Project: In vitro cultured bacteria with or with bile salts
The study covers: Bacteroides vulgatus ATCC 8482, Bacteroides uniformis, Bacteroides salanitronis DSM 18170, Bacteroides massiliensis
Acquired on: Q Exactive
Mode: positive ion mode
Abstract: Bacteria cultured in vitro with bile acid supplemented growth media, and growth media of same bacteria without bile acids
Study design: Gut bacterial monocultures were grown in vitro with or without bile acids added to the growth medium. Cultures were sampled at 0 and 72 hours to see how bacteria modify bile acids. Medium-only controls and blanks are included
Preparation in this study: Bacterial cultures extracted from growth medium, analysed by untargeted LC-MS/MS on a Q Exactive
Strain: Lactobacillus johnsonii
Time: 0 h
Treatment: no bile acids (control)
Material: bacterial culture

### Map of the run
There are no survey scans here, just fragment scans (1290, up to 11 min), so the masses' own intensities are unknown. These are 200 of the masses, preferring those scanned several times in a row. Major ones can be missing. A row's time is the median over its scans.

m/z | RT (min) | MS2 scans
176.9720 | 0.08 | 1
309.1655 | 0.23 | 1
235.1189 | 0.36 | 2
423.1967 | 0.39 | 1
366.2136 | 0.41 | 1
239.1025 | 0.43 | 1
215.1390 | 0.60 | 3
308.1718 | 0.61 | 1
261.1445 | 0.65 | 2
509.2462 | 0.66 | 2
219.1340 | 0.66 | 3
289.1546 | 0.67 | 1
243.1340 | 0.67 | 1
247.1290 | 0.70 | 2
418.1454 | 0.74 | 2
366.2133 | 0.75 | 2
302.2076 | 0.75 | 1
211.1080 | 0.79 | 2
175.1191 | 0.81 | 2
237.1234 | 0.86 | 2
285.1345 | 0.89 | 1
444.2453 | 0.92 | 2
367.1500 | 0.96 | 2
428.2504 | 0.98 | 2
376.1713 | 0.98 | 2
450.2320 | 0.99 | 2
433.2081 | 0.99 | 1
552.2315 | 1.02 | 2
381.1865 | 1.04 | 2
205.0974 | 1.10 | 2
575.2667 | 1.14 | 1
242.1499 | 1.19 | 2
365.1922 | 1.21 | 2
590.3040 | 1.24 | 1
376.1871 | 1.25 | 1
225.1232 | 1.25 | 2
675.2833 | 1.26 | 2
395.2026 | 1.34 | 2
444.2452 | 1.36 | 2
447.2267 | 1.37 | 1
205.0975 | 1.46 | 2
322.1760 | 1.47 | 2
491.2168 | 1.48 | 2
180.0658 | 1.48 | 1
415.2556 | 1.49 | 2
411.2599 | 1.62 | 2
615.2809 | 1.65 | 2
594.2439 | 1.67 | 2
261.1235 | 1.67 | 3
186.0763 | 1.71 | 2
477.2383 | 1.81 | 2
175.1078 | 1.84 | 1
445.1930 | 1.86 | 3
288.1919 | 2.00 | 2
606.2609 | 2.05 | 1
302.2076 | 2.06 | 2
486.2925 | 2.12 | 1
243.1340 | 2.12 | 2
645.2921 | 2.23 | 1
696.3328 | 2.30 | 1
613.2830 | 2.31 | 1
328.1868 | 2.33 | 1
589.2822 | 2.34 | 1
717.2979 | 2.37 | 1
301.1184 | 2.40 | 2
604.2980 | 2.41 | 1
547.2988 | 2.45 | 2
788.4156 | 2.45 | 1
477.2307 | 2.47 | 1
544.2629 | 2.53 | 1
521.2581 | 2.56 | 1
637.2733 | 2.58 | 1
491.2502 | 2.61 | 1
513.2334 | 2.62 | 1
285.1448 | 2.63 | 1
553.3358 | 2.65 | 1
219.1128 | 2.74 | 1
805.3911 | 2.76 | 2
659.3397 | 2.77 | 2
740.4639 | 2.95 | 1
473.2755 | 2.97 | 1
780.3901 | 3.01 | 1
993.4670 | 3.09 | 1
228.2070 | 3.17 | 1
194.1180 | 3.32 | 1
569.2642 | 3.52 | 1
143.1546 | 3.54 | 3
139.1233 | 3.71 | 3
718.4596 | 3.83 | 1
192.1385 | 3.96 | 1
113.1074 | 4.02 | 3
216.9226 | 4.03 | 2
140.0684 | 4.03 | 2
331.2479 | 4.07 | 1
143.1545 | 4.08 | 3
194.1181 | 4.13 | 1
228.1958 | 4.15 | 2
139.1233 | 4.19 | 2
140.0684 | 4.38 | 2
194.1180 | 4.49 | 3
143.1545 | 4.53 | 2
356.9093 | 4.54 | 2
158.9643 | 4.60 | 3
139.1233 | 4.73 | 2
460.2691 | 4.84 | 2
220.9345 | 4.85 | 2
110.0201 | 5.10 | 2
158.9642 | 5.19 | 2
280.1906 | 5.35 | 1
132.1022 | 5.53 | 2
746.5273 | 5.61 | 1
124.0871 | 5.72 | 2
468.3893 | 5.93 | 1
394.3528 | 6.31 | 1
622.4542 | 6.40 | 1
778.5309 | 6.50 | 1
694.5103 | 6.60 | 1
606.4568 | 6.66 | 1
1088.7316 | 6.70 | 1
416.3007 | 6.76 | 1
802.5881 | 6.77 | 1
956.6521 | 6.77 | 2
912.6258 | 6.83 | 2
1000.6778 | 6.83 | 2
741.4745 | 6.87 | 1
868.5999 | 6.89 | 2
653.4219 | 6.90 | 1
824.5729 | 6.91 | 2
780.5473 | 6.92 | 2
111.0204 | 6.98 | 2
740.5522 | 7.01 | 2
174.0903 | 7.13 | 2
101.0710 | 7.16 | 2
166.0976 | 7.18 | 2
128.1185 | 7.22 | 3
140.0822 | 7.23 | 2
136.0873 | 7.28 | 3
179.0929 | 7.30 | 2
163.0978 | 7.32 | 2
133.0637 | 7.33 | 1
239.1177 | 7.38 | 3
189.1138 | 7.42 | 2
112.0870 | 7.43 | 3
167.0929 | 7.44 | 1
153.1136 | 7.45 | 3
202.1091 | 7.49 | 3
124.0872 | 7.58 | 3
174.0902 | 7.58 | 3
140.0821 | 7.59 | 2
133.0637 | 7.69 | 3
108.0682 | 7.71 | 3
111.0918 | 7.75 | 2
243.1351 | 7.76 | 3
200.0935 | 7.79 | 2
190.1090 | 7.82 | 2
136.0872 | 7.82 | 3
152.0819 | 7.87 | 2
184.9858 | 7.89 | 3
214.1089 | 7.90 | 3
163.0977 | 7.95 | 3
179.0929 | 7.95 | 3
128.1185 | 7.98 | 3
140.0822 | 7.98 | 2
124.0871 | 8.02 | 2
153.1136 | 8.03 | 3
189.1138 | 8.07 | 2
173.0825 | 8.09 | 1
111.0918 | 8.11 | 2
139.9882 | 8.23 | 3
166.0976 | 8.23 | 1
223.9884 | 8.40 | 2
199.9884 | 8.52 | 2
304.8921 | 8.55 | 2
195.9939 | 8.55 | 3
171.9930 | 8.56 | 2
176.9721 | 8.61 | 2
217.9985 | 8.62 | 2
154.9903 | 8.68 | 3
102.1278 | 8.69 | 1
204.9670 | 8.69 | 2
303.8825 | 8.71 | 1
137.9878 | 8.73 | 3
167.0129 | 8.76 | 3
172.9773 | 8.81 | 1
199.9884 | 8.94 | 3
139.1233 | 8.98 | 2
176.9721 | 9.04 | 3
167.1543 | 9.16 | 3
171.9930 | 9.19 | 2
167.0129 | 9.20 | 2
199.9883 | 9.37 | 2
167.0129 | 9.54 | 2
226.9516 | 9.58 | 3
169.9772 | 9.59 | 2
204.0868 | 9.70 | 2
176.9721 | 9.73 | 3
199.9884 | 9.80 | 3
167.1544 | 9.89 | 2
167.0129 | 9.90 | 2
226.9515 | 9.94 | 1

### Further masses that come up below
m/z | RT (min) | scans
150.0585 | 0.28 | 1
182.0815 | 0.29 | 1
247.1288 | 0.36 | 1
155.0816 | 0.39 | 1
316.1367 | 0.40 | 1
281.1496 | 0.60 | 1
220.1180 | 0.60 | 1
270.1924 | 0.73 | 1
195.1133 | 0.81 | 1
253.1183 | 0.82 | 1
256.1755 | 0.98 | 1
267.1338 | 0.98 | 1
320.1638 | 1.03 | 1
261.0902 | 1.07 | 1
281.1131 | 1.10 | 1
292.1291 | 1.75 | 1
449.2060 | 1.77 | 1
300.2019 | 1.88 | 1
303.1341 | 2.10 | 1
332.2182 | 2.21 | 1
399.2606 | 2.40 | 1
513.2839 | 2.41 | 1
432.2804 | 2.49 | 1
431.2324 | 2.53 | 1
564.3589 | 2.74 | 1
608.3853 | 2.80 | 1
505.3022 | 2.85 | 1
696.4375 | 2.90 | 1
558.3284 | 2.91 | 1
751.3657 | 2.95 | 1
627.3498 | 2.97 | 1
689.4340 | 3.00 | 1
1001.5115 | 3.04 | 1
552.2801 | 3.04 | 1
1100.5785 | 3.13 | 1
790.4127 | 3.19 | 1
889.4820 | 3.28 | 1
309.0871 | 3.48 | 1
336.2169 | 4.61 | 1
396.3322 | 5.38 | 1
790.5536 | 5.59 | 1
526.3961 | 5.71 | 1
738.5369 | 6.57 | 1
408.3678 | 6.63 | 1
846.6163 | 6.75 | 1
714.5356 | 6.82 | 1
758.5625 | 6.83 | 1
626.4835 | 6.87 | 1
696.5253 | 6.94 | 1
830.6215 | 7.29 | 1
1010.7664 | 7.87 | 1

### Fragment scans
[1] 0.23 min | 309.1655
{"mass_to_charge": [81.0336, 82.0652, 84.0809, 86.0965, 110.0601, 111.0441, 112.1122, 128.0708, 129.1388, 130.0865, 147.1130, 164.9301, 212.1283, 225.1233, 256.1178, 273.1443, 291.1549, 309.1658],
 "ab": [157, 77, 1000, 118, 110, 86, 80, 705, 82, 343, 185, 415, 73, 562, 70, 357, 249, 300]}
[M+H]+ of C12H24N2O7. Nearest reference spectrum fructosyl-lysine, NC(CCCCNCC(=O)C(O)C(O)C(O)CO)C(=O)O; the fit is partial, so an isomer is as likely.
Peaks: 81.0336: C5H5O+; 82.0652: C5H8N+; 84.0809: C5H10N+; 86.0965: C5H12N+; 110.0601: C6H8NO+; 111.0441: C6H7O2+; 128.0708: C6H10NO2+; 130.0865: C6H12NO2+; 147.1130: C6H15N2O2+; 212.1283: C11H18NO3+; 225.1233: C11H17N2O3+; 256.1178: C12H18NO5+; 273.1443: C12H21N2O5+; 291.1549: C12H23N2O6+; 309.1658: C12H25N2O7+ (precursor)

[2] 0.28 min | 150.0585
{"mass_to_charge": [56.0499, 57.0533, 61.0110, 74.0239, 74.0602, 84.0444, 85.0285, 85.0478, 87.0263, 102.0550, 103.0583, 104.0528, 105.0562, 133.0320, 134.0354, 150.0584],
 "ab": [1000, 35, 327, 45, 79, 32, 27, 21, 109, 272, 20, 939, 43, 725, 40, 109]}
[M+H]+, C5H11NO2S, CSCCC(N)C(=O)O, Methionine [level 2].
Peaks: 56.0499: C3H6N+; 61.0110: C2H5S+; 74.0239: C2H4NO2+; 74.0602: C3H8NO+; 84.0444: C4H6NO+; 85.0285: C4H5O2+; 87.0263: C4H7S+; 102.0550: C4H8NO2+; 104.0528: C4H10NS+; 133.0320: C5H9O2S+; 150.0584: C5H12NO2S+ (precursor)

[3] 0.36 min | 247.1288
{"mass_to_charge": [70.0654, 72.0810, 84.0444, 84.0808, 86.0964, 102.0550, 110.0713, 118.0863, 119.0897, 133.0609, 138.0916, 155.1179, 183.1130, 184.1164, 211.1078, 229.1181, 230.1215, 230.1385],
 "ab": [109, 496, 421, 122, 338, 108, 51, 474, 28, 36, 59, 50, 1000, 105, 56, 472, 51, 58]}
[M+H]+ of C10H18N2O5; a weak lead is H-glu-val-oh, CC(C)C(NC(=O)C(N)CCC(=O)O)C(=O)O or something close to it.
Peaks: 70.0654: C4H8N+; 72.0810: C4H10N+; 84.0444: C4H6NO+; 84.0808: C5H10N+; 86.0964: C5H12N+; 102.0550: C4H8NO2+; 118.0863: C5H12NO2+; 138.0916: C8H12NO+; 155.1179: C8H15N2O+; 183.1130: C9H15N2O2+; 211.1078: C10H15N2O3+; 229.1181: C10H17N2O4+

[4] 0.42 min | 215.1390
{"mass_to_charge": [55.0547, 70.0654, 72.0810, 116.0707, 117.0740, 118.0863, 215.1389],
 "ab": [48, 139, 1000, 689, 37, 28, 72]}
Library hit: Valylproline; C10H18N2O3; [M+H]+; CC(C)C(N)C(=O)N1CCCC1C(=O)O.
Peaks: 55.0547: C4H7+; 70.0654: C4H8N+ pyrrolinium (proline/pyrrolidine immonium); 72.0810: C4H10N+ valine immonium; 116.0707: C5H10NO2+ from *N1CCCC1C(=O)O; 118.0863: C5H12NO2+; 215.1389: C10H19N2O3+ (precursor)

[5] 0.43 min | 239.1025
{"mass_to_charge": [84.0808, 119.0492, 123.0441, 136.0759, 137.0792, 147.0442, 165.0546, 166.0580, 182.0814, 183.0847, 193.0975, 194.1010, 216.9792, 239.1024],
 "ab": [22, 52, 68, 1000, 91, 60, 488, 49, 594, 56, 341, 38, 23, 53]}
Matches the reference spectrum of Gly-Tyr. Formula C11H14N2O4, ion [M+H]+, structure NCC(=O)NC(Cc1ccc(O)cc1)C(=O)O.
Peaks: 84.0808: C5H10N+; 119.0492: C8H7O+; 123.0441: C7H7O2+; 136.0759: C8H10NO+ tyrosine immonium; 147.0442: C9H7O2+; 165.0546: C9H9O3+ from *C(Cc1ccc(O)cc1)C(=O)O; 182.0814: C9H12NO3+ from *NC(Cc1ccc(O)cc1)C(=O)O; 193.0975: C10H13N2O2+; 239.1024: C11H15N2O4+ (precursor)

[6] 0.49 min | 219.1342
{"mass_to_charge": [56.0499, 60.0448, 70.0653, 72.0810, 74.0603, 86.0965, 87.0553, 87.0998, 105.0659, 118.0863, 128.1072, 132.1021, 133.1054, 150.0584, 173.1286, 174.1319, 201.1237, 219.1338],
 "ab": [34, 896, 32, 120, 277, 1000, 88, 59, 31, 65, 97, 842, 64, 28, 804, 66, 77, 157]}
C9H18N2O4, seen as [M+H]+. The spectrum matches Serylleucine, CC(C)CC(NC(=O)C(N)CO)C(=O)O (MSI level 2). Ambiguous: Ser-Ile (CCC(C)C(NC(=O)C(N)CO)C(=O)O) fits too.
Peaks: 60.0448: C2H6NO+; 70.0653: C4H8N+; 72.0810: C4H10N+; 74.0603: C3H8NO+; 86.0965: C5H12N+; 87.0553: C3H7N2O+; 105.0659: C3H9N2O2+; 128.1072: C7H14NO+; 132.1021: C6H14NO2+; 173.1286: C8H17N2O2+; 201.1237: C9H17N2O3+; 219.1338: C9H19N2O4+ (precursor)

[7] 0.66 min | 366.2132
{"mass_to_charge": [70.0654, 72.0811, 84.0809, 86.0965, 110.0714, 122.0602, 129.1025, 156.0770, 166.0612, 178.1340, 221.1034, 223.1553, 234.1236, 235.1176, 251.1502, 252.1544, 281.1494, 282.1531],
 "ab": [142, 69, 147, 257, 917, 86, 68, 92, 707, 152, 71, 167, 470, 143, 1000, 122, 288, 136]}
[M+H]+ of C17H27N5O4; a weak lead is CC(C)CC(N)C(=O)NC(Cc1cnc[nH]1)C(=O)N1CCCC1C(=O)O or something close to it.
Structure candidates for C17H27N5O4 [M+H]+, most likely first: CC(C)CC(N)C(=O)NC(Cc1cnc[nH]1)C(=O)N1CCCC1C(=O)O 0.39; CCC(C)C(N)C(=O)NC(Cc1cnc[nH]1)C(=O)N1CCCC1C(=O)O 0.17; none of these 0.44
Peaks: 70.0654: C4H8N+; 72.0811: C4H10N+; 84.0809: C5H10N+; 86.0965: C5H12N+; 110.0714: C5H8N3+; 122.0602: C7H8NO+; 129.1025: C6H13N2O+; 156.0770: C6H10N3O2+; 166.0612: C7H8N3O2+; 178.1340: C10H16N3+; 221.1034: C10H13N4O2+; 223.1553: C11H19N4O+; 234.1236: C12H16N3O2+; 251.1502: C12H19N4O2+; 281.1494: C14H21N2O4+

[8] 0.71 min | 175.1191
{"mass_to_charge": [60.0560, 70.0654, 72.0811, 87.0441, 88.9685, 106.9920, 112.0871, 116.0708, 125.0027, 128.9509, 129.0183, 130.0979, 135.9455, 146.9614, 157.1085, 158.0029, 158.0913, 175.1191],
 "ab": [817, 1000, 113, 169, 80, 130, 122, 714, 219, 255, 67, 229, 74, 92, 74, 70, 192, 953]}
[M+H]+ of C6H14N4O2; a weak lead is Arginine, NC(N)=NCCCC(N)C(=O)O or something close to it.
Structure candidates for C6H14N4O2 [M+H]+, most likely first: Arginine, NC(N)=NCCCC(N)C(=O)O 0.46; none of these 0.54
Peaks: 70.0654: C4H8N+; 72.0811: C4H10N+; 87.0441: C4H7O2+; 112.0871: C5H10N3+; 116.0708: C5H10NO2+; 130.0979: C5H12N3O+; 157.1085: C6H13N4O+; 175.1191: C6H15N4O2+ (precursor)

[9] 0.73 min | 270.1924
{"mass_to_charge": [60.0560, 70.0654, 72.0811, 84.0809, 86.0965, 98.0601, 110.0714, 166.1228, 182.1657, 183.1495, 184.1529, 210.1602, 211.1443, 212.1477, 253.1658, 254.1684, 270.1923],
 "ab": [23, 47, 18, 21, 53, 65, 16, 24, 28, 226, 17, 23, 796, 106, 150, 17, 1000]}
[M+H]+ of C12H23N5O2; a weak lead is cyclo(L-Leu-Arg), CC(C)CC1NC(=O)C(CCCNC(=N)N)NC1=O or something close to it. Class: Carboxylic acids and derivatives.
Structure candidates for C12H23N5O2 [M+H]+, most likely first: cyclo(L-Leu-Arg), CC(C)CC1NC(=O)C(CCCNC(=N)N)NC1=O 0.36; CCC(C)C1NC(=O)C(CCCNC(=N)N)NC1=O (in silico) 0.08; none of these 0.56
Peaks: 70.0654: C4H8N+; 86.0965: C5H12N+; 98.0601: C5H8NO+; 183.1495: C10H19N2O+; 211.1443: C11H19N2O2+; 253.1658: C12H21N4O2+; 270.1923: C12H24N5O2+ (precursor)

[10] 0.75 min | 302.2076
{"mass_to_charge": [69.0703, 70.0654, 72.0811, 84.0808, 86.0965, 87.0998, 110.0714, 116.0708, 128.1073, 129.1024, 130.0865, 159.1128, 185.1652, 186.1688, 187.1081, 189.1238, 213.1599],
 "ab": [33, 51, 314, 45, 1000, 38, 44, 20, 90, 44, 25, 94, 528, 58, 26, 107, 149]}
[M+H]+ of C14H27N3O4; a weak lead is Ile-Val-Ala, CCC(C)C(N)C(=O)NC(C(=O)NC(C)C(=O)O)C(C)C or something close to it.
Structure candidates for C14H27N3O4 [M+H]+, most likely first: Ile-Val-Ala, CCC(C)C(N)C(=O)NC(C(=O)NC(C)C(=O)O)C(C)C 0.24; Val-Ile-Ala, CCC(C)C(NC(=O)C(N)C(C)C)C(=O)NC(C)C(=O)O 0.04; Leu-Val-Ala, CC(C)CC(N)C(=O)NC(C(=O)NC(C)C(=O)O)C(C)C 0.03; none of these 0.69
Peaks: 70.0654: C4H8N+; 72.0811: C4H10N+; 84.0808: C5H10N+; 86.0965: C5H12N+; 110.0714: C5H8N3+; 128.1073: C7H14NO+; 129.1024: C6H13N2O+; 159.1128: C7H15N2O2+; 185.1652: C10H21N2O+; 189.1238: C8H17N2O3+; 213.1599: C11H21N2O2+

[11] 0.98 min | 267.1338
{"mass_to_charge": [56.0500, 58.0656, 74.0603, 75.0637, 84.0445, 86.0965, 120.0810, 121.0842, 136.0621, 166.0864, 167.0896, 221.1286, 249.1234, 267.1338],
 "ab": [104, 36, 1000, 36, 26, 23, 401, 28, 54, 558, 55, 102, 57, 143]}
[M+H]+, C13H18N2O4, CC(O)C(N)C(=O)NC(Cc1ccccc1)C(=O)O, H-Thr-Phe-OH [level 2].
Peaks: 56.0500: C3H6N+; 58.0656: C3H8N+; 74.0603: C3H8NO+; 84.0445: C4H6NO+; 86.0965: C5H12N+; 120.0810: C8H10N+ phenylalanine immonium; 166.0864: C9H12NO2+ from *NC(Cc1ccccc1)C(=O)O; 221.1286: C12H17N2O2+; 249.1234: C13H17N2O3+; 267.1338: C13H19N2O4+ (precursor)

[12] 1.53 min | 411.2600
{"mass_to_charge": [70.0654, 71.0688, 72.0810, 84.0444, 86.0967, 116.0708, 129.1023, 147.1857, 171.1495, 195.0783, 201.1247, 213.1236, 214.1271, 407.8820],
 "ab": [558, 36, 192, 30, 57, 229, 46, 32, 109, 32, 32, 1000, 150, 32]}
[M+H]+ of C20H34N4O5; probably CC(C)C(N)C(=O)NC(C(=O)N1CCCC1C(=O)N1CCCC1C(=O)O)C(C)C or a near isomer.
Peaks: 70.0654: C4H8N+; 72.0810: C4H10N+; 86.0967: C5H12N+; 116.0708: C5H10NO2+; 129.1023: C6H13N2O+; 171.1495: C9H19N2O+; 213.1236: C10H17N2O3+

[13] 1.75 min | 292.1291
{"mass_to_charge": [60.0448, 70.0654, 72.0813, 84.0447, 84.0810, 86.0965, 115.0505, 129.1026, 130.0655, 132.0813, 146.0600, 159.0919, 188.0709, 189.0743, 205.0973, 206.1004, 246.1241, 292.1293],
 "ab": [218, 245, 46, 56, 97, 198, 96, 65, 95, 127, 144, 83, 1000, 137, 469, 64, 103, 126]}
[M+H]+ of C14H17N3O4; probably NC(CO)C(=O)NC(Cc1c[nH]c2ccccc12)C(=O)O or a near isomer. Class: Carboxylic acids and derivatives.
Peaks: 60.0448: C2H6NO+; 70.0654: C4H8N+; 72.0813: C4H10N+; 84.0447: C4H6NO+; 84.0810: C5H10N+; 86.0965: C5H12N+; 115.0505: C4H7N2O2+; 129.1026: C6H13N2O+; 130.0655: C9H8N+; 132.0813: C9H10N+; 146.0600: C9H8NO+; 159.0919: C10H11N2+; 188.0709: C11H10NO2+; 205.0973: C11H13N2O2+; 246.1241: C13H16N3O2+; 292.1293: C14H18N3O4+ (precursor)

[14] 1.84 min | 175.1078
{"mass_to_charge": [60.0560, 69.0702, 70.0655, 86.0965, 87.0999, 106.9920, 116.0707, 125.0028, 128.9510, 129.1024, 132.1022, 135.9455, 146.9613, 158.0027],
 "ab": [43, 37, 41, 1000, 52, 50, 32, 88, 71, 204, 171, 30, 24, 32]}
[M+H]+ of C7H14N2O3; a weak lead is 2-(carbamoylamino)-3-methylpentanoic acid, CCC(C)C(NC(N)=O)C(=O)O or something close to it.
Structure candidates for C7H14N2O3 [M+H]+, most likely first: 2-(carbamoylamino)-3-methylpentanoic acid, CCC(C)C(NC(N)=O)C(=O)O 0.40; CC(C)CC(NC(N)=O)C(=O)O 0.04; none of these 0.56
Peaks: 70.0655: C4H8N+; 86.0965: C5H12N+; 129.1024: C6H13N2O+; 132.1022: C6H14NO2+

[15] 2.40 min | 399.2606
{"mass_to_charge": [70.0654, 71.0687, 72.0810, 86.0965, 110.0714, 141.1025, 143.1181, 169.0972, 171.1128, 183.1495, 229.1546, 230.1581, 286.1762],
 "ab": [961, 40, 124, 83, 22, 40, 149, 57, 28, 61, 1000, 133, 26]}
[M+H]+ of C19H34N4O5; a weak lead is CCC(C)C(NC(=O)C1CCCN1C(=O)C(NC(=O)C(C)N)C(C)C)C(=O)O or something close to it.
Structure candidates for C19H34N4O5 [M+H]+, most likely first: CCC(C)C(NC(=O)C1CCCN1C(=O)C(NC(=O)C(C)N)C(C)C)C(=O)O 0.36; CC(C)CC(NC(=O)C1CCCN1C(=O)C(NC(=O)C(C)N)C(C)C)C(=O)O (in silico) 0.03; none of these 0.61
Peaks: 70.0654: C4H8N+; 72.0810: C4H10N+; 86.0965: C5H12N+; 141.1025: C7H13N2O+; 143.1181: C7H15N2O+; 169.0972: C8H13N2O2+; 183.1495: C10H19N2O+; 229.1546: C11H21N2O3+

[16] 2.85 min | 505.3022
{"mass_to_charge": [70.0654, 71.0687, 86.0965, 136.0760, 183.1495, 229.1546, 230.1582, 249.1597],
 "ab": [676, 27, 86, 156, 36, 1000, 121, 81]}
[M+H]+ of C26H40N4O6; a weak lead is CCC(C)C(NC(=O)C1CCCN1C(=O)C(NC(=O)C(N)Cc1ccc(O)cc1)C(C)CC)C(=O)O or something close to it.
Peaks: 70.0654: C4H8N+; 86.0965: C5H12N+; 136.0760: C8H10NO+; 229.1546: C11H21N2O3+; 249.1597: C14H21N2O2+

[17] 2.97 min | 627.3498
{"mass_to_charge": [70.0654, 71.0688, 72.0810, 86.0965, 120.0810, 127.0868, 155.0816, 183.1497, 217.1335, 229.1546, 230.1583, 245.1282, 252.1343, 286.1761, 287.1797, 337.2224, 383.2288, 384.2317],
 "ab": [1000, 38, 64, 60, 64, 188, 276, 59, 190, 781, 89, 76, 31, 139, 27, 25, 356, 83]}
[M+H]+ of C32H46N6O7; probably Isoleucine, L-prolyl-phenylalanyl-prolylglycyl-prolyl-, CCC(C)C(NC(=O)C1CCCN1C(=O)CNC(=O)C1CCCN1C(=O)C(Cc1ccccc1)NC(=O)C1CCCN1)C(=O)O or a near isomer. Class: Polypeptides.
Peaks: 70.0654: C4H8N+; 72.0810: C4H10N+; 86.0965: C5H12N+; 120.0810: C8H10N+; 127.0868: C6H11N2O+; 155.0816: C7H11N2O2+; 183.1497: C10H19N2O+; 217.1335: C13H17N2O+; 229.1546: C11H21N2O3+; 245.1282: C14H17N2O2+; 286.1761: C13H24N3O4+; 383.2288: C18H31N4O5+

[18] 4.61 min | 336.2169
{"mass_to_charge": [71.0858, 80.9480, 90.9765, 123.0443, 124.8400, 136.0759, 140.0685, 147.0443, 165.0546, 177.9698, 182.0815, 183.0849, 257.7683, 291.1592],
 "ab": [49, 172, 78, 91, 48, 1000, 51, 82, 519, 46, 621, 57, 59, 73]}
Formula C19H29NO4, ion [M+H]+. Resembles C10:0 N-Acyl Tyrosine (CCCCCCCCCC(=O)NC(Cc1ccc(O)cc1)C(=O)O) but not peak for peak; possibly an isomer.
Peaks: 71.0858: C5H11+; 123.0443: C7H7O2+; 136.0759: C8H10NO+; 147.0443: C9H7O2+; 165.0546: C9H9O3+; 182.0815: C9H12NO3+

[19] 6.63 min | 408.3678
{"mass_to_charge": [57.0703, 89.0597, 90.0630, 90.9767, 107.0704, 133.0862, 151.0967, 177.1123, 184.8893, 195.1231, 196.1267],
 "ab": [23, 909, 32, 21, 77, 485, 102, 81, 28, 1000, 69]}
[M+NH4]+ of C22H46O5; a weak lead is 2-[2-[2-(2-tetradecoxyethoxy)ethoxy]ethoxy]ethanol, CCCCCCCCCCCCCCOCCOCCOCCOCCO or something close to it. Class: Organooxygen compounds.
Peaks: 107.0704: C4H11O3+; 151.0967: C6H15O4+; 195.1231: C8H19O5+

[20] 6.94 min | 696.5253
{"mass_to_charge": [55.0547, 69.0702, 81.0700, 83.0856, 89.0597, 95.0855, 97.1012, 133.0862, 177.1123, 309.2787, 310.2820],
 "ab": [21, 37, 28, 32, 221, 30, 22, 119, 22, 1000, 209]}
[M+NH4]+ of C36H70O11; a weak lead is CCCCCCCCC=CCCCCCCCC(=O)OCCOCCOCCOCCOCCOCCOCCOCCOCCO or something close to it.
Peaks: 89.0597: C4H9O2+; 133.0862: C6H13O3+; 309.2787: C20H37O2+

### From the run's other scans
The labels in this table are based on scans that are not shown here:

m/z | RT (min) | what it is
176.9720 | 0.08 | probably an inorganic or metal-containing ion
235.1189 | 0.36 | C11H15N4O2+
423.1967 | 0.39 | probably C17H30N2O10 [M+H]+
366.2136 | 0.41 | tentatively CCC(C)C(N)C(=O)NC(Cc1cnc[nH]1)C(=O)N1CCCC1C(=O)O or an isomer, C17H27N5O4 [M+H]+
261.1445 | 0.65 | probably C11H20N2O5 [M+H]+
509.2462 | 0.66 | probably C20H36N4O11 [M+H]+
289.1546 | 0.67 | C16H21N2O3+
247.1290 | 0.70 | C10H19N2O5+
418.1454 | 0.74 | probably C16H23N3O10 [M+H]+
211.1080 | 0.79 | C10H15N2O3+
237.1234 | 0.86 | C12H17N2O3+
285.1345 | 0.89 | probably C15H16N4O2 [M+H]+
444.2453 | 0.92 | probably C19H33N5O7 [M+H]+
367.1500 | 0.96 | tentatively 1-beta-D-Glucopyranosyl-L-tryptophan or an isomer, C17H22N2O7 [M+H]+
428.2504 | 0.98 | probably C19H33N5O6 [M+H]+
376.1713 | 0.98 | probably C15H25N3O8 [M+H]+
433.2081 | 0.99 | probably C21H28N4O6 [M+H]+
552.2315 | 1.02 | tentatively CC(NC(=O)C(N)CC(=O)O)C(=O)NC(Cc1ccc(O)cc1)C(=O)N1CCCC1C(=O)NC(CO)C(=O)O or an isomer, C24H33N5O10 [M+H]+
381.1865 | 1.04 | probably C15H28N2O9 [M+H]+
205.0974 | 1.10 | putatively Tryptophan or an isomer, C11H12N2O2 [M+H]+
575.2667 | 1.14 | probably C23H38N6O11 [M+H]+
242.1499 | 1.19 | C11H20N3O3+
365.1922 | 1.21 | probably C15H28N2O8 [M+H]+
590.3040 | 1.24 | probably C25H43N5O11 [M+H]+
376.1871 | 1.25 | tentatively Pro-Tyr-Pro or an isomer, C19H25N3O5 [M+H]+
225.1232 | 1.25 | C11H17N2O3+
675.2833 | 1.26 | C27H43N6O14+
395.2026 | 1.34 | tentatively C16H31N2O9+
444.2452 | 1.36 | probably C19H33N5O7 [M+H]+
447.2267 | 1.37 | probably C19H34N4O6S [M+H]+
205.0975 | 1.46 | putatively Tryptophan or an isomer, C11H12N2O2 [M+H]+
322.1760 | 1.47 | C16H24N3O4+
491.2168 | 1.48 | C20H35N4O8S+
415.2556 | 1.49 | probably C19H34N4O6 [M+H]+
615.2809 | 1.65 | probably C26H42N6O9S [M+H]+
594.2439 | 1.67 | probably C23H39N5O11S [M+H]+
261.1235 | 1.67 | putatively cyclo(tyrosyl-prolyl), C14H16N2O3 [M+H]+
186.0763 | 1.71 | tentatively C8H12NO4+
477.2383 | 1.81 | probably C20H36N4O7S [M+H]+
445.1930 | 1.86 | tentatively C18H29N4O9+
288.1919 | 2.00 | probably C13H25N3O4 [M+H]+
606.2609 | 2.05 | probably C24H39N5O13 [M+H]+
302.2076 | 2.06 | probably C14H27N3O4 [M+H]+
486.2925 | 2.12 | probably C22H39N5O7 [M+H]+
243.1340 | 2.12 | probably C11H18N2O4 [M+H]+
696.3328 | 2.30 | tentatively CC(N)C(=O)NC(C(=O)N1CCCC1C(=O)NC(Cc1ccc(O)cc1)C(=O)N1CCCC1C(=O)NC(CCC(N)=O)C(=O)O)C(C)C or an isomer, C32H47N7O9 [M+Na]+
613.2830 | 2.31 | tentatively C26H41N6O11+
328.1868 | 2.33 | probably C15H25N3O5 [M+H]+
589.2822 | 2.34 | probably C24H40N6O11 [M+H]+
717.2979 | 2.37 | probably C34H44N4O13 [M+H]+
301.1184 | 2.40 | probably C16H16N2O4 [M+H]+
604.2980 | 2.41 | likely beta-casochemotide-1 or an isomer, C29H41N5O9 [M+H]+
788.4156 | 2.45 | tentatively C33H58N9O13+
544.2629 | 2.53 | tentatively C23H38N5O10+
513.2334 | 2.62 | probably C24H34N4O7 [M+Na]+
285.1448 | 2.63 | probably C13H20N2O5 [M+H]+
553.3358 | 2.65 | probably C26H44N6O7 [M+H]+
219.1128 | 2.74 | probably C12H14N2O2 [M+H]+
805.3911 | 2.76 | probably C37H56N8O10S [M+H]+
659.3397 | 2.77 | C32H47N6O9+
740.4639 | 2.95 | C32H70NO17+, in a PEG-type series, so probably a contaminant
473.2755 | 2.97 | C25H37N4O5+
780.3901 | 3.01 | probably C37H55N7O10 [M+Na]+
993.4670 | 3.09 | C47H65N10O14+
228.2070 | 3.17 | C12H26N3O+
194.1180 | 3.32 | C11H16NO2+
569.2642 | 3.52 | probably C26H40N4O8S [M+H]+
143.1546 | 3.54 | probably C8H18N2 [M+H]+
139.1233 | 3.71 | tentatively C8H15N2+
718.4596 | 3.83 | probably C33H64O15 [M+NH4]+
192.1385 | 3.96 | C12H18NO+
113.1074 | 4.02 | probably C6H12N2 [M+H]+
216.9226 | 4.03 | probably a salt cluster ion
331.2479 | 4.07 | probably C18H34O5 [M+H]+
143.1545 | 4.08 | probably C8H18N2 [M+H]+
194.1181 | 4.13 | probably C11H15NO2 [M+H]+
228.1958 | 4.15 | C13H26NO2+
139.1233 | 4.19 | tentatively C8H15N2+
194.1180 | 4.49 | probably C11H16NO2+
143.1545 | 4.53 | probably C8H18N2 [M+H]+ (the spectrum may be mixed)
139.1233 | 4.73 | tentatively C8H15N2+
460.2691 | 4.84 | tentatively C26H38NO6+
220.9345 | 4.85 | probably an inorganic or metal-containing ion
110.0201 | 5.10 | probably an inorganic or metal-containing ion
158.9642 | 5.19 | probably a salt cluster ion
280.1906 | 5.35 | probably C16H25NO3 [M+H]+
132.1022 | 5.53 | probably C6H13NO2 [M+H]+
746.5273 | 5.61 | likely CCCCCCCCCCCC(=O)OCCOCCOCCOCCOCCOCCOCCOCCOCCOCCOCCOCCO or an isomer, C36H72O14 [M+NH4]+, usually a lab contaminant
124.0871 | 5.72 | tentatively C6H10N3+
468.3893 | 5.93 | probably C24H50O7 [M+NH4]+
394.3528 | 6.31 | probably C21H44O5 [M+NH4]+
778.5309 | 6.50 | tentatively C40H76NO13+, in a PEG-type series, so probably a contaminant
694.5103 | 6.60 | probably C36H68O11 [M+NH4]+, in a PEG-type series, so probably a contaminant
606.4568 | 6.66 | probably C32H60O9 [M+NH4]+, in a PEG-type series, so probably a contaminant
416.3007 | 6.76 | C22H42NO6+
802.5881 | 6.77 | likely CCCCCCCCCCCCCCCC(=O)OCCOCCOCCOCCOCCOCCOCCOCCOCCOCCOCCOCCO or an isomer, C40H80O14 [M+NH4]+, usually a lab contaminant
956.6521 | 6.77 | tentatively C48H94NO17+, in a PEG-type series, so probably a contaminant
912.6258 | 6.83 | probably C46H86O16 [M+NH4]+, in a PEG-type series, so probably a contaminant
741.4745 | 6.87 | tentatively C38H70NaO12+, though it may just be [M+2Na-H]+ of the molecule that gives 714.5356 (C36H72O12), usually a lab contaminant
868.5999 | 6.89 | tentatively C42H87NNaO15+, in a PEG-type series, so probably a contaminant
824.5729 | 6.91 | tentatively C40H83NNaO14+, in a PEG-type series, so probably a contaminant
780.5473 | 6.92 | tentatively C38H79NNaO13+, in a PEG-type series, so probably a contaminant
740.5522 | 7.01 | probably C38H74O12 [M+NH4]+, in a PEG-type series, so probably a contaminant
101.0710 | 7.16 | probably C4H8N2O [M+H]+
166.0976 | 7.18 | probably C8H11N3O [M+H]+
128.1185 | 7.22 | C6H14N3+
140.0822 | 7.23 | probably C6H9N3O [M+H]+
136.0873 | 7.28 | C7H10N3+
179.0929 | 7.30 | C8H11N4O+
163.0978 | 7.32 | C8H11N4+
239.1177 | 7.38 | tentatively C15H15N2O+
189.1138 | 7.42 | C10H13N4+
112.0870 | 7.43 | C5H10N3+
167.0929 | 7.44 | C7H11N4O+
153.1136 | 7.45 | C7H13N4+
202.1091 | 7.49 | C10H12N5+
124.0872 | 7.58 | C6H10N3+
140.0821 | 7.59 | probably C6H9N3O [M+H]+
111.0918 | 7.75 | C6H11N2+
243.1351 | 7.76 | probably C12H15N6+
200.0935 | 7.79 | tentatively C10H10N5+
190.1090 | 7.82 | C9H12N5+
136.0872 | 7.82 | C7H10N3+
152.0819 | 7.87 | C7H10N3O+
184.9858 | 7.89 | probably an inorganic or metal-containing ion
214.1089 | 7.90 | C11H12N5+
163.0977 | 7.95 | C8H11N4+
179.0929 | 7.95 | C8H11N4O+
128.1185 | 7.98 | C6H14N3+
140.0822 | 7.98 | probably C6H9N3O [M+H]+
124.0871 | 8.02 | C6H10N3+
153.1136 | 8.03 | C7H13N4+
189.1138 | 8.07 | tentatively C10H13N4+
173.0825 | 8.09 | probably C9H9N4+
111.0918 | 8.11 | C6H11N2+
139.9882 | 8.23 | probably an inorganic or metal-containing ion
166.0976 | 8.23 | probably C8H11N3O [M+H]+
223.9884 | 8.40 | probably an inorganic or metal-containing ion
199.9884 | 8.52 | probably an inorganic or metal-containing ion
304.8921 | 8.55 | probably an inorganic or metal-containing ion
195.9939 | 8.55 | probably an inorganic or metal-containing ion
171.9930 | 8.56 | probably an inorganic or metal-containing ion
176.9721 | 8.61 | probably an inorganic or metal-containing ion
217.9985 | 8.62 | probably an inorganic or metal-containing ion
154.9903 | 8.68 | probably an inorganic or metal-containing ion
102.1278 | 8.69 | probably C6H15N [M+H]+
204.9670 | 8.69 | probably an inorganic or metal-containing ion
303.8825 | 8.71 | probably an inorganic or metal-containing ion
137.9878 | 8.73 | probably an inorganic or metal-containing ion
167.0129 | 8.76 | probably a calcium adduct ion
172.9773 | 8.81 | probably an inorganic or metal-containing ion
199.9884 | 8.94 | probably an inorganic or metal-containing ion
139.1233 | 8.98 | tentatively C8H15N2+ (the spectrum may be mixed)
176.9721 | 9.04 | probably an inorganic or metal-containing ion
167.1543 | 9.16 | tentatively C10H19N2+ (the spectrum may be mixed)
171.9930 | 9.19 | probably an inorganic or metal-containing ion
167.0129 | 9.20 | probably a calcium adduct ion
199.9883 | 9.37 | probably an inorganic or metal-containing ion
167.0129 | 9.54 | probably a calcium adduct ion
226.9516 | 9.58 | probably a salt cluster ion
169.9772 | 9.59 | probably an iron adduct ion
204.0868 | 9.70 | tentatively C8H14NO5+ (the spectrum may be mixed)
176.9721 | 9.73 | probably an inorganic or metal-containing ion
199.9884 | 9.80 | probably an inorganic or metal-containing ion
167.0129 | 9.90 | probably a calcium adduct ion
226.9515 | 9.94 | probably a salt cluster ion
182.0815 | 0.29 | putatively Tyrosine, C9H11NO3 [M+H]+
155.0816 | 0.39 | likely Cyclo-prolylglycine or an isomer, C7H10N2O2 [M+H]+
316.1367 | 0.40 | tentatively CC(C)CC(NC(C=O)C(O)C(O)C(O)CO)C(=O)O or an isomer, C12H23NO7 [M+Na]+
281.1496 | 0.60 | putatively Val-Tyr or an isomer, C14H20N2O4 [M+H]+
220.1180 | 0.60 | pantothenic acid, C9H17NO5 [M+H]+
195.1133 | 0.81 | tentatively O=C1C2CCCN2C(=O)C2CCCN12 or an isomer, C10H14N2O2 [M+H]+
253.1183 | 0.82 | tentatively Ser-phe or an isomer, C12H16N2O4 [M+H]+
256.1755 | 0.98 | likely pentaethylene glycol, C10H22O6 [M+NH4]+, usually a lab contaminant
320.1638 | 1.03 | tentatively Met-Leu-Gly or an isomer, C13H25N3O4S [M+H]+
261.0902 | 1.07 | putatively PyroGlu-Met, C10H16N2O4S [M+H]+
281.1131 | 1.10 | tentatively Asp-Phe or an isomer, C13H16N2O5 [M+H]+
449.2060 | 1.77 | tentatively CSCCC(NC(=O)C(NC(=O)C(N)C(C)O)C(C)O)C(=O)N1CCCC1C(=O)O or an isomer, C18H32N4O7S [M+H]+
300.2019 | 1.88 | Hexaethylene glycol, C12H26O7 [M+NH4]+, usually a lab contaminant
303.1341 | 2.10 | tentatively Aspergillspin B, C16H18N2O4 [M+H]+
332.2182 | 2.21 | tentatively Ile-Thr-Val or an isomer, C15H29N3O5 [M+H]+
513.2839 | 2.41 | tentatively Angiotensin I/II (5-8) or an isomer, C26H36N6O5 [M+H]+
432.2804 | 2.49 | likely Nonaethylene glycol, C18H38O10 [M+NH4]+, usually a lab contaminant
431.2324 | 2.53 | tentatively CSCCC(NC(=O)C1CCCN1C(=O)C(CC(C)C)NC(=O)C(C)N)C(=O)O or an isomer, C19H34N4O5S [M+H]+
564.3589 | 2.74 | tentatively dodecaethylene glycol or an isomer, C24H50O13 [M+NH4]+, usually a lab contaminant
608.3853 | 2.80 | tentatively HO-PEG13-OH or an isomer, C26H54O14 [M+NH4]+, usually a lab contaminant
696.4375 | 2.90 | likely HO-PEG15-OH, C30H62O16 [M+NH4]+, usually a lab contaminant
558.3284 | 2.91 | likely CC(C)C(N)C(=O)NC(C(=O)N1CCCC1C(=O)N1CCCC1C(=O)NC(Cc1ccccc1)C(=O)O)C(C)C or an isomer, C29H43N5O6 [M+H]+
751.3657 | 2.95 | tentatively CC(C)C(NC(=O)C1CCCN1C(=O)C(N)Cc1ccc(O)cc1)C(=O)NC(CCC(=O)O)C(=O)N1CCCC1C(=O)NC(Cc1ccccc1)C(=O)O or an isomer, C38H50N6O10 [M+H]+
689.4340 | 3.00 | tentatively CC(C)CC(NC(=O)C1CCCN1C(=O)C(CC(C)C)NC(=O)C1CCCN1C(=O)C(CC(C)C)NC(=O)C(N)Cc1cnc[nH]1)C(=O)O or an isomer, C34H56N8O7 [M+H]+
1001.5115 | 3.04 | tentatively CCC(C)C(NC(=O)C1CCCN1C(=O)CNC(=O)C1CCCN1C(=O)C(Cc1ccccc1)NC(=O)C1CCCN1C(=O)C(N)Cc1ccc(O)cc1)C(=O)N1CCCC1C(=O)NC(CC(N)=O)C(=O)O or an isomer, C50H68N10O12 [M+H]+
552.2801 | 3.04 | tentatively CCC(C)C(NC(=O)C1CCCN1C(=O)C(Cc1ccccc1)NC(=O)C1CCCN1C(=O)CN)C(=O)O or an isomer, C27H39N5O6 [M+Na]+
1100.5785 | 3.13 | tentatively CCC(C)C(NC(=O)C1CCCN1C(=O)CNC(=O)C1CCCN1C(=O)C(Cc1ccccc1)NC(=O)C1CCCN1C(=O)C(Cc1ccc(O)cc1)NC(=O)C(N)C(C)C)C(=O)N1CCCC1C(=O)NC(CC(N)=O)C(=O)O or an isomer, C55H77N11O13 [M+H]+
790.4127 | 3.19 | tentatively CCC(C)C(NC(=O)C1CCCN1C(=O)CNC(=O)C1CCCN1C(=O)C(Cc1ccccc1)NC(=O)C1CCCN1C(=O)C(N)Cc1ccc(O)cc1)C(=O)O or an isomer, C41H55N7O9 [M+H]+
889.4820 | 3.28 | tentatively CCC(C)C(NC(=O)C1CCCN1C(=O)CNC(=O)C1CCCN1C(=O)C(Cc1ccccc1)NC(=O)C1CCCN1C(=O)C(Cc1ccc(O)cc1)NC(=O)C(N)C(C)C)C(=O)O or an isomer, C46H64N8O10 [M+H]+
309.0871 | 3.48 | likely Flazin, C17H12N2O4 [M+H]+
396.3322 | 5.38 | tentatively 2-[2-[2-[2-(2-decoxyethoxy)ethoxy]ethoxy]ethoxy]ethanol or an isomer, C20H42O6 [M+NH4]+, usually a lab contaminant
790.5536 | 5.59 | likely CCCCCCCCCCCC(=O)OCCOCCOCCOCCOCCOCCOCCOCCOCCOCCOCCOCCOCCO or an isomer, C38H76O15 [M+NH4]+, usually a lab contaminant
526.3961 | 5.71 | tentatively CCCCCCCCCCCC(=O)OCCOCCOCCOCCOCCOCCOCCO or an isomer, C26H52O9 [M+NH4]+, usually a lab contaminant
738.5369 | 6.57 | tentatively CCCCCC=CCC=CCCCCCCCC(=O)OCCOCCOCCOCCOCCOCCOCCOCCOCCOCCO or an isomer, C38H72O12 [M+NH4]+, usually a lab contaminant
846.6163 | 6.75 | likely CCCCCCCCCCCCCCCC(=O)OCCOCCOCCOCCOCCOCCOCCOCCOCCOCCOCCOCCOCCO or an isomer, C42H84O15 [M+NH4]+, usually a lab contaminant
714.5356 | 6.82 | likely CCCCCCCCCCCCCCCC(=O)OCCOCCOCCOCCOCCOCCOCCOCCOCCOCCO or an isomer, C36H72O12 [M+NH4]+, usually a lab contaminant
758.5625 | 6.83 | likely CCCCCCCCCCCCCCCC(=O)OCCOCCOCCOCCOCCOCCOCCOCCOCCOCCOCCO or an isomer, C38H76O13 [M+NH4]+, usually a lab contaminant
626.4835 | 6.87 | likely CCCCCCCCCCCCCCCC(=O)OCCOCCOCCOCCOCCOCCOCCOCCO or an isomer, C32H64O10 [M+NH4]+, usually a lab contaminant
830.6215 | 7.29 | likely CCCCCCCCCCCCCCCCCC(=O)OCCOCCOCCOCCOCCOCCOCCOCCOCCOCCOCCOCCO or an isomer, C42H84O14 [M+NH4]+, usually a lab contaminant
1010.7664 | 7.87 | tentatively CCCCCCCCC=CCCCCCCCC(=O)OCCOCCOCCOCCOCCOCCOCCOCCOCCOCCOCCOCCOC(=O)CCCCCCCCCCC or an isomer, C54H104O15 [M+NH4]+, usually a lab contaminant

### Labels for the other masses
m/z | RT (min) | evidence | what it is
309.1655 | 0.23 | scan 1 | tentatively fructosyl-lysine or an isomer, C12H24N2O7 [M+H]+
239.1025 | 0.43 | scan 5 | putatively Gly-Tyr, C11H14N2O4 [M+H]+
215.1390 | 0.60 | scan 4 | putatively Valylproline, C10H18N2O3 [M+H]+
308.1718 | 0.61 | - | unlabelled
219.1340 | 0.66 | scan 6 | putatively Serylleucine or an isomer, C9H18N2O4 [M+H]+
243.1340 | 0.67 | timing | probably [M+H-H2O]+ of the molecule that gives 261.1445 (C11H20N2O5)
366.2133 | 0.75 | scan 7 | tentatively CC(C)CC(N)C(=O)NC(Cc1cnc[nH]1)C(=O)N1CCCC1C(=O)O or an isomer, C17H27N5O4 [M+H]+
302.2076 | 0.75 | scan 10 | tentatively Ile-Val-Ala or an isomer, C14H27N3O4 [M+H]+
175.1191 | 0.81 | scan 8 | tentatively Arginine or an isomer, C6H14N4O2 [M+H]+
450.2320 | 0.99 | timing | probably [M+Na]+ of the molecule that gives 428.2504 (C19H33N5O6)
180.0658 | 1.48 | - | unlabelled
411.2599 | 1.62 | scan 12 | likely CC(C)C(N)C(=O)NC(C(=O)N1CCCC1C(=O)N1CCCC1C(=O)O)C(C)C or an isomer, C20H34N4O5 [M+H]+
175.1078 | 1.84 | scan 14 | tentatively 2-(carbamoylamino)-3-methylpentanoic acid or an isomer, C7H14N2O3 [M+H]+
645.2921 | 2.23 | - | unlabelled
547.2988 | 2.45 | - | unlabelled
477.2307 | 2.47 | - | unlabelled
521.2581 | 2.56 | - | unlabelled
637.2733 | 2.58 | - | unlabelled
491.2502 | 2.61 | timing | probably [M+H]+ of the molecule that gives 513.2334 (C24H34N4O7)
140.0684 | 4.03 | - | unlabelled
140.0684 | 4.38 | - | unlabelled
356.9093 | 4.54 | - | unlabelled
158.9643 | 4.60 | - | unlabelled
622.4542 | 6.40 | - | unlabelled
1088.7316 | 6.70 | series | probably a PEG-type polymer or detergent, one of a series with steps of C2H4O
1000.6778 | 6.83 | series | probably a PEG-type polymer or detergent, one of a series with steps of C2H4O
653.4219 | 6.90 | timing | probably [M+2Na-H]+ of the molecule that gives 626.4835 (C32H64O10), usually a lab contaminant
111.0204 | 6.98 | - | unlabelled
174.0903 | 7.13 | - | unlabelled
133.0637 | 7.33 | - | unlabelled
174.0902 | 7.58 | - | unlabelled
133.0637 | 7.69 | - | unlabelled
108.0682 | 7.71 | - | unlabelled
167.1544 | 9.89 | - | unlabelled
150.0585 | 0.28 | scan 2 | putatively Methionine, C5H11NO2S [M+H]+
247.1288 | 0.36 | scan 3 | tentatively H-glu-val-oh or an isomer, C10H18N2O5 [M+H]+
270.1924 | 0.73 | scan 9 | tentatively cyclo(L-Leu-Arg) or an isomer, C12H23N5O2 [M+H]+
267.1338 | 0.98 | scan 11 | putatively H-Thr-Phe-OH, C13H18N2O4 [M+H]+
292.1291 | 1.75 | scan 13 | likely NC(CO)C(=O)NC(Cc1c[nH]c2ccccc12)C(=O)O or an isomer, C14H17N3O4 [M+H]+
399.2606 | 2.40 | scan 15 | tentatively CCC(C)C(NC(=O)C1CCCN1C(=O)C(NC(=O)C(C)N)C(C)C)C(=O)O or an isomer, C19H34N4O5 [M+H]+
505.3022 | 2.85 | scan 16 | tentatively CCC(C)C(NC(=O)C1CCCN1C(=O)C(NC(=O)C(N)Cc1ccc(O)cc1)C(C)CC)C(=O)O or an isomer, C26H40N4O6 [M+H]+
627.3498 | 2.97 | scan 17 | likely Isoleucine, L-prolyl-phenylalanyl-prolylglycyl-prolyl- or an isomer, C32H46N6O7 [M+H]+
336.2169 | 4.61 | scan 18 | tentatively C10:0 N-Acyl Tyrosine or an isomer, C19H29NO4 [M+H]+
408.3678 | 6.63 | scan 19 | tentatively 2-[2-[2-(2-tetradecoxyethoxy)ethoxy]ethoxy]ethanol or an isomer, C22H46O5 [M+NH4]+, usually a lab contaminant
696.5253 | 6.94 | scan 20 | tentatively CCCCCCCCC=CCCCCCCCC(=O)OCCOCCOCCOCCOCCOCCOCCOCCOCCO or an isomer, C36H70O11 [M+NH4]+, usually a lab contaminant

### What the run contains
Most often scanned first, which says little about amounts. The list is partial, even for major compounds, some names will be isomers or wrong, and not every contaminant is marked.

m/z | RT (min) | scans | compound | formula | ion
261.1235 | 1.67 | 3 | putatively cyclo(tyrosyl-prolyl) | C14H16N2O3 | [M+H]+
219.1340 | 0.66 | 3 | putatively Serylleucine or an isomer | C9H18N2O4 | [M+H]+
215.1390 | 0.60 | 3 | putatively Valylproline | C10H18N2O3 | [M+H]+
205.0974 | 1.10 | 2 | putatively Tryptophan or an isomer | C11H12N2O2 | [M+H]+
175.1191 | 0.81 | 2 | tentatively Arginine or an isomer | C6H14N4O2 | [M+H]+
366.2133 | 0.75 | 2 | tentatively CC(C)CC(N)C(=O)NC(Cc1cnc[nH]1)C(=O)N1CCCC1C(=O)O or an isomer | C17H27N5O4 | [M+H]+
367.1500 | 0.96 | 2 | tentatively 1-beta-D-Glucopyranosyl-L-tryptophan or an isomer | C17H22N2O7 | [M+H]+
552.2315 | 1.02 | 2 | tentatively CC(NC(=O)C(N)CC(=O)O)C(=O)NC(Cc1ccc(O)cc1)C(=O)N1CCCC1C(=O)NC(CO)C(=O)O or an isomer | C24H33N5O10 | [M+H]+
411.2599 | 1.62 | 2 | likely CC(C)C(N)C(=O)NC(C(=O)N1CCCC1C(=O)N1CCCC1C(=O)O)C(C)C or an isomer | C20H34N4O5 | [M+H]+
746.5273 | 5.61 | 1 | likely CCCCCCCCCCCC(=O)OCCOCCOCCOCCOCCOCCOCCOCCOCCOCCOCCOCCO or an isomer, usually a lab contaminant | C36H72O14 | [M+NH4]+
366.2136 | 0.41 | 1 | tentatively CCC(C)C(N)C(=O)NC(Cc1cnc[nH]1)C(=O)N1CCCC1C(=O)O or an isomer | C17H27N5O4 | [M+H]+
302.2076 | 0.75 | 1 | tentatively Ile-Val-Ala or an isomer | C14H27N3O4 | [M+H]+
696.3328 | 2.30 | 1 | tentatively CC(N)C(=O)NC(C(=O)N1CCCC1C(=O)NC(Cc1ccc(O)cc1)C(=O)N1CCCC1C(=O)NC(CCC(N)=O)C(=O)O)C(C)C or an isomer | C32H47N7O9 | [M+Na]+
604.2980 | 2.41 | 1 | likely beta-casochemotide-1 or an isomer | C29H41N5O9 | [M+H]+
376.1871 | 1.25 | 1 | tentatively Pro-Tyr-Pro or an isomer | C19H25N3O5 | [M+H]+
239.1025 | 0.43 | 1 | putatively Gly-Tyr | C11H14N2O4 | [M+H]+
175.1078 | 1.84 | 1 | tentatively 2-(carbamoylamino)-3-methylpentanoic acid or an isomer | C7H14N2O3 | [M+H]+
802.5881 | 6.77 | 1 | likely CCCCCCCCCCCCCCCC(=O)OCCOCCOCCOCCOCCOCCOCCOCCOCCOCCOCCOCCO or an isomer, usually a lab contaminant | C40H80O14 | [M+NH4]+
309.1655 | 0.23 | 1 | tentatively fructosyl-lysine or an isomer | C12H24N2O7 | [M+H]+
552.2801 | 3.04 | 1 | tentatively CCC(C)C(NC(=O)C1CCCN1C(=O)C(Cc1ccccc1)NC(=O)C1CCCN1C(=O)CN)C(=O)O or an isomer | C27H39N5O6 | [M+Na]+
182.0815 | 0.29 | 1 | putatively Tyrosine | C9H11NO3 | [M+H]+
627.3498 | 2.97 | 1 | likely Isoleucine, L-prolyl-phenylalanyl-prolylglycyl-prolyl- or an isomer | C32H46N6O7 | [M+H]+
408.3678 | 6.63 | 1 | tentatively 2-[2-[2-(2-tetradecoxyethoxy)ethoxy]ethoxy]ethanol or an isomer, usually a lab contaminant | C22H46O5 | [M+NH4]+
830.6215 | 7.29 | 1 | likely CCCCCCCCCCCCCCCCCC(=O)OCCOCCOCCOCCOCCOCCOCCOCCOCCOCCOCCOCCO or an isomer, usually a lab contaminant | C42H84O14 | [M+NH4]+
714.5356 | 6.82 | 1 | likely CCCCCCCCCCCCCCCC(=O)OCCOCCOCCOCCOCCOCCOCCOCCOCCOCCO or an isomer, usually a lab contaminant | C36H72O12 | [M+NH4]+
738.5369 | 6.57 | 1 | tentatively CCCCCC=CCC=CCCCCCCCC(=O)OCCOCCOCCOCCOCCOCCOCCOCCOCCOCCO or an isomer, usually a lab contaminant | C38H72O12 | [M+NH4]+
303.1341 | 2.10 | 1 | tentatively Aspergillspin B | C16H18N2O4 | [M+H]+
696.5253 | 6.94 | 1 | tentatively CCCCCCCCC=CCCCCCCCC(=O)OCCOCCOCCOCCOCCOCCOCCOCCOCCO or an isomer, usually a lab contaminant | C36H70O11 | [M+NH4]+
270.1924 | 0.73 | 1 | tentatively cyclo(L-Leu-Arg) or an isomer | C12H23N5O2 | [M+H]+
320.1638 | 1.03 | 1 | tentatively Met-Leu-Gly or an isomer | C13H25N3O4S | [M+H]+
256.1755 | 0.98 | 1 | likely pentaethylene glycol, usually a lab contaminant | C10H22O6 | [M+NH4]+
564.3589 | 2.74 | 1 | tentatively dodecaethylene glycol or an isomer, usually a lab contaminant | C24H50O13 | [M+NH4]+
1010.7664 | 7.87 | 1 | tentatively CCCCCCCCC=CCCCCCCCC(=O)OCCOCCOCCOCCOCCOCCOCCOCCOCCOCCOCCOCCOC(=O)CCCCCCCCCCC or an isomer, usually a lab contaminant | C54H104O15 | [M+NH4]+
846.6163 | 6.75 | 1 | likely CCCCCCCCCCCCCCCC(=O)OCCOCCOCCOCCOCCOCCOCCOCCOCCOCCOCCOCCOCCO or an isomer, usually a lab contaminant | C42H84O15 | [M+NH4]+
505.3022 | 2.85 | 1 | tentatively CCC(C)C(NC(=O)C1CCCN1C(=O)C(NC(=O)C(N)Cc1ccc(O)cc1)C(C)CC)C(=O)O or an isomer | C26H40N4O6 | [M+H]+
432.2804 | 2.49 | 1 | likely Nonaethylene glycol, usually a lab contaminant | C18H38O10 | [M+NH4]+
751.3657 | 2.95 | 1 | tentatively CC(C)C(NC(=O)C1CCCN1C(=O)C(N)Cc1ccc(O)cc1)C(=O)NC(CCC(=O)O)C(=O)N1CCCC1C(=O)NC(Cc1ccccc1)C(=O)O or an isomer | C38H50N6O10 | [M+H]+
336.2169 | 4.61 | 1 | tentatively C10:0 N-Acyl Tyrosine or an isomer | C19H29NO4 | [M+H]+
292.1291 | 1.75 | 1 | likely NC(CO)C(=O)NC(Cc1c[nH]c2ccccc12)C(=O)O or an isomer | C14H17N3O4 | [M+H]+
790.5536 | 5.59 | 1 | likely CCCCCCCCCCCC(=O)OCCOCCOCCOCCOCCOCCOCCOCCOCCOCCOCCOCCOCCO or an isomer, usually a lab contaminant | C38H76O15 | [M+NH4]+
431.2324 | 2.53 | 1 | tentatively CSCCC(NC(=O)C1CCCN1C(=O)C(CC(C)C)NC(=O)C(C)N)C(=O)O or an isomer | C19H34N4O5S | [M+H]+
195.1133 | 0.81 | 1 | tentatively O=C1C2CCCN2C(=O)C2CCCN12 or an isomer | C10H14N2O2 | [M+H]+
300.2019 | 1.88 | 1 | Hexaethylene glycol, usually a lab contaminant | C12H26O7 | [M+NH4]+
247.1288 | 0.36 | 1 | tentatively H-glu-val-oh or an isomer | C10H18N2O5 | [M+H]+
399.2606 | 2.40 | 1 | tentatively CCC(C)C(NC(=O)C1CCCN1C(=O)C(NC(=O)C(C)N)C(C)C)C(=O)O or an isomer | C19H34N4O5 | [M+H]+
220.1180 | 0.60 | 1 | pantothenic acid | C9H17NO5 | [M+H]+
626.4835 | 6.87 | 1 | likely CCCCCCCCCCCCCCCC(=O)OCCOCCOCCOCCOCCOCCOCCOCCO or an isomer, usually a lab contaminant | C32H64O10 | [M+NH4]+
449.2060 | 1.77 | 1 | tentatively CSCCC(NC(=O)C(NC(=O)C(N)C(C)O)C(C)O)C(=O)N1CCCC1C(=O)O or an isomer | C18H32N4O7S | [M+H]+
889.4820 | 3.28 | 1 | tentatively CCC(C)C(NC(=O)C1CCCN1C(=O)CNC(=O)C1CCCN1C(=O)C(Cc1ccccc1)NC(=O)C1CCCN1C(=O)C(Cc1ccc(O)cc1)NC(=O)C(N)C(C)C)C(=O)O or an isomer | C46H64N8O10 | [M+H]+
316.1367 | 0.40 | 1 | tentatively CC(C)CC(NC(C=O)C(O)C(O)C(O)CO)C(=O)O or an isomer | C12H23NO7 | [M+Na]+
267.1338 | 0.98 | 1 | putatively H-Thr-Phe-OH | C13H18N2O4 | [M+H]+
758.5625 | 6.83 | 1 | likely CCCCCCCCCCCCCCCC(=O)OCCOCCOCCOCCOCCOCCOCCOCCOCCOCCOCCO or an isomer, usually a lab contaminant | C38H76O13 | [M+NH4]+
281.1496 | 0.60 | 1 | putatively Val-Tyr or an isomer | C14H20N2O4 | [M+H]+
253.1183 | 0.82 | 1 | tentatively Ser-phe or an isomer | C12H16N2O4 | [M+H]+
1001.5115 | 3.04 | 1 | tentatively CCC(C)C(NC(=O)C1CCCN1C(=O)CNC(=O)C1CCCN1C(=O)C(Cc1ccccc1)NC(=O)C1CCCN1C(=O)C(N)Cc1ccc(O)cc1)C(=O)N1CCCC1C(=O)NC(CC(N)=O)C(=O)O or an isomer | C50H68N10O12 | [M+H]+
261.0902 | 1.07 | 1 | putatively PyroGlu-Met | C10H16N2O4S | [M+H]+
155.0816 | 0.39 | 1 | likely Cyclo-prolylglycine or an isomer | C7H10N2O2 | [M+H]+
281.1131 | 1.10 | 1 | tentatively Asp-Phe or an isomer | C13H16N2O5 | [M+H]+
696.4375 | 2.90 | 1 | likely HO-PEG15-OH, usually a lab contaminant | C30H62O16 | [M+NH4]+
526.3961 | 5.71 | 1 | tentatively CCCCCCCCCCCC(=O)OCCOCCOCCOCCOCCOCCOCCO or an isomer, usually a lab contaminant | C26H52O9 | [M+NH4]+
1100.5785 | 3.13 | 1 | tentatively CCC(C)C(NC(=O)C1CCCN1C(=O)CNC(=O)C1CCCN1C(=O)C(Cc1ccccc1)NC(=O)C1CCCN1C(=O)C(Cc1ccc(O)cc1)NC(=O)C(N)C(C)C)C(=O)N1CCCC1C(=O)NC(CC(N)=O)C(=O)O or an isomer | C55H77N11O13 | [M+H]+
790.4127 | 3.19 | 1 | tentatively CCC(C)C(NC(=O)C1CCCN1C(=O)CNC(=O)C1CCCN1C(=O)C(Cc1ccccc1)NC(=O)C1CCCN1C(=O)C(N)Cc1ccc(O)cc1)C(=O)O or an isomer | C41H55N7O9 | [M+H]+
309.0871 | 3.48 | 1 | likely Flazin | C17H12N2O4 | [M+H]+
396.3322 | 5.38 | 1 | tentatively 2-[2-[2-[2-(2-decoxyethoxy)ethoxy]ethoxy]ethoxy]ethanol or an isomer, usually a lab contaminant | C20H42O6 | [M+NH4]+
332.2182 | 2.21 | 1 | tentatively Ile-Thr-Val or an isomer | C15H29N3O5 | [M+H]+
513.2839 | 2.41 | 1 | tentatively Angiotensin I/II (5-8) or an isomer | C26H36N6O5 | [M+H]+
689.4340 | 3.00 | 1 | tentatively CC(C)CC(NC(=O)C1CCCN1C(=O)C(CC(C)C)NC(=O)C1CCCN1C(=O)C(CC(C)C)NC(=O)C(N)Cc1cnc[nH]1)C(=O)O or an isomer | C34H56N8O7 | [M+H]+
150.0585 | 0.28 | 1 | putatively Methionine | C5H11NO2S | [M+H]+
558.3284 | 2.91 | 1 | likely CC(C)C(N)C(=O)NC(C(=O)N1CCCC1C(=O)N1CCCC1C(=O)NC(Cc1ccccc1)C(=O)O)C(C)C or an isomer | C29H43N5O6 | [M+H]+
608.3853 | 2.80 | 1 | tentatively HO-PEG13-OH or an isomer, usually a lab contaminant | C26H54O14 | [M+NH4]+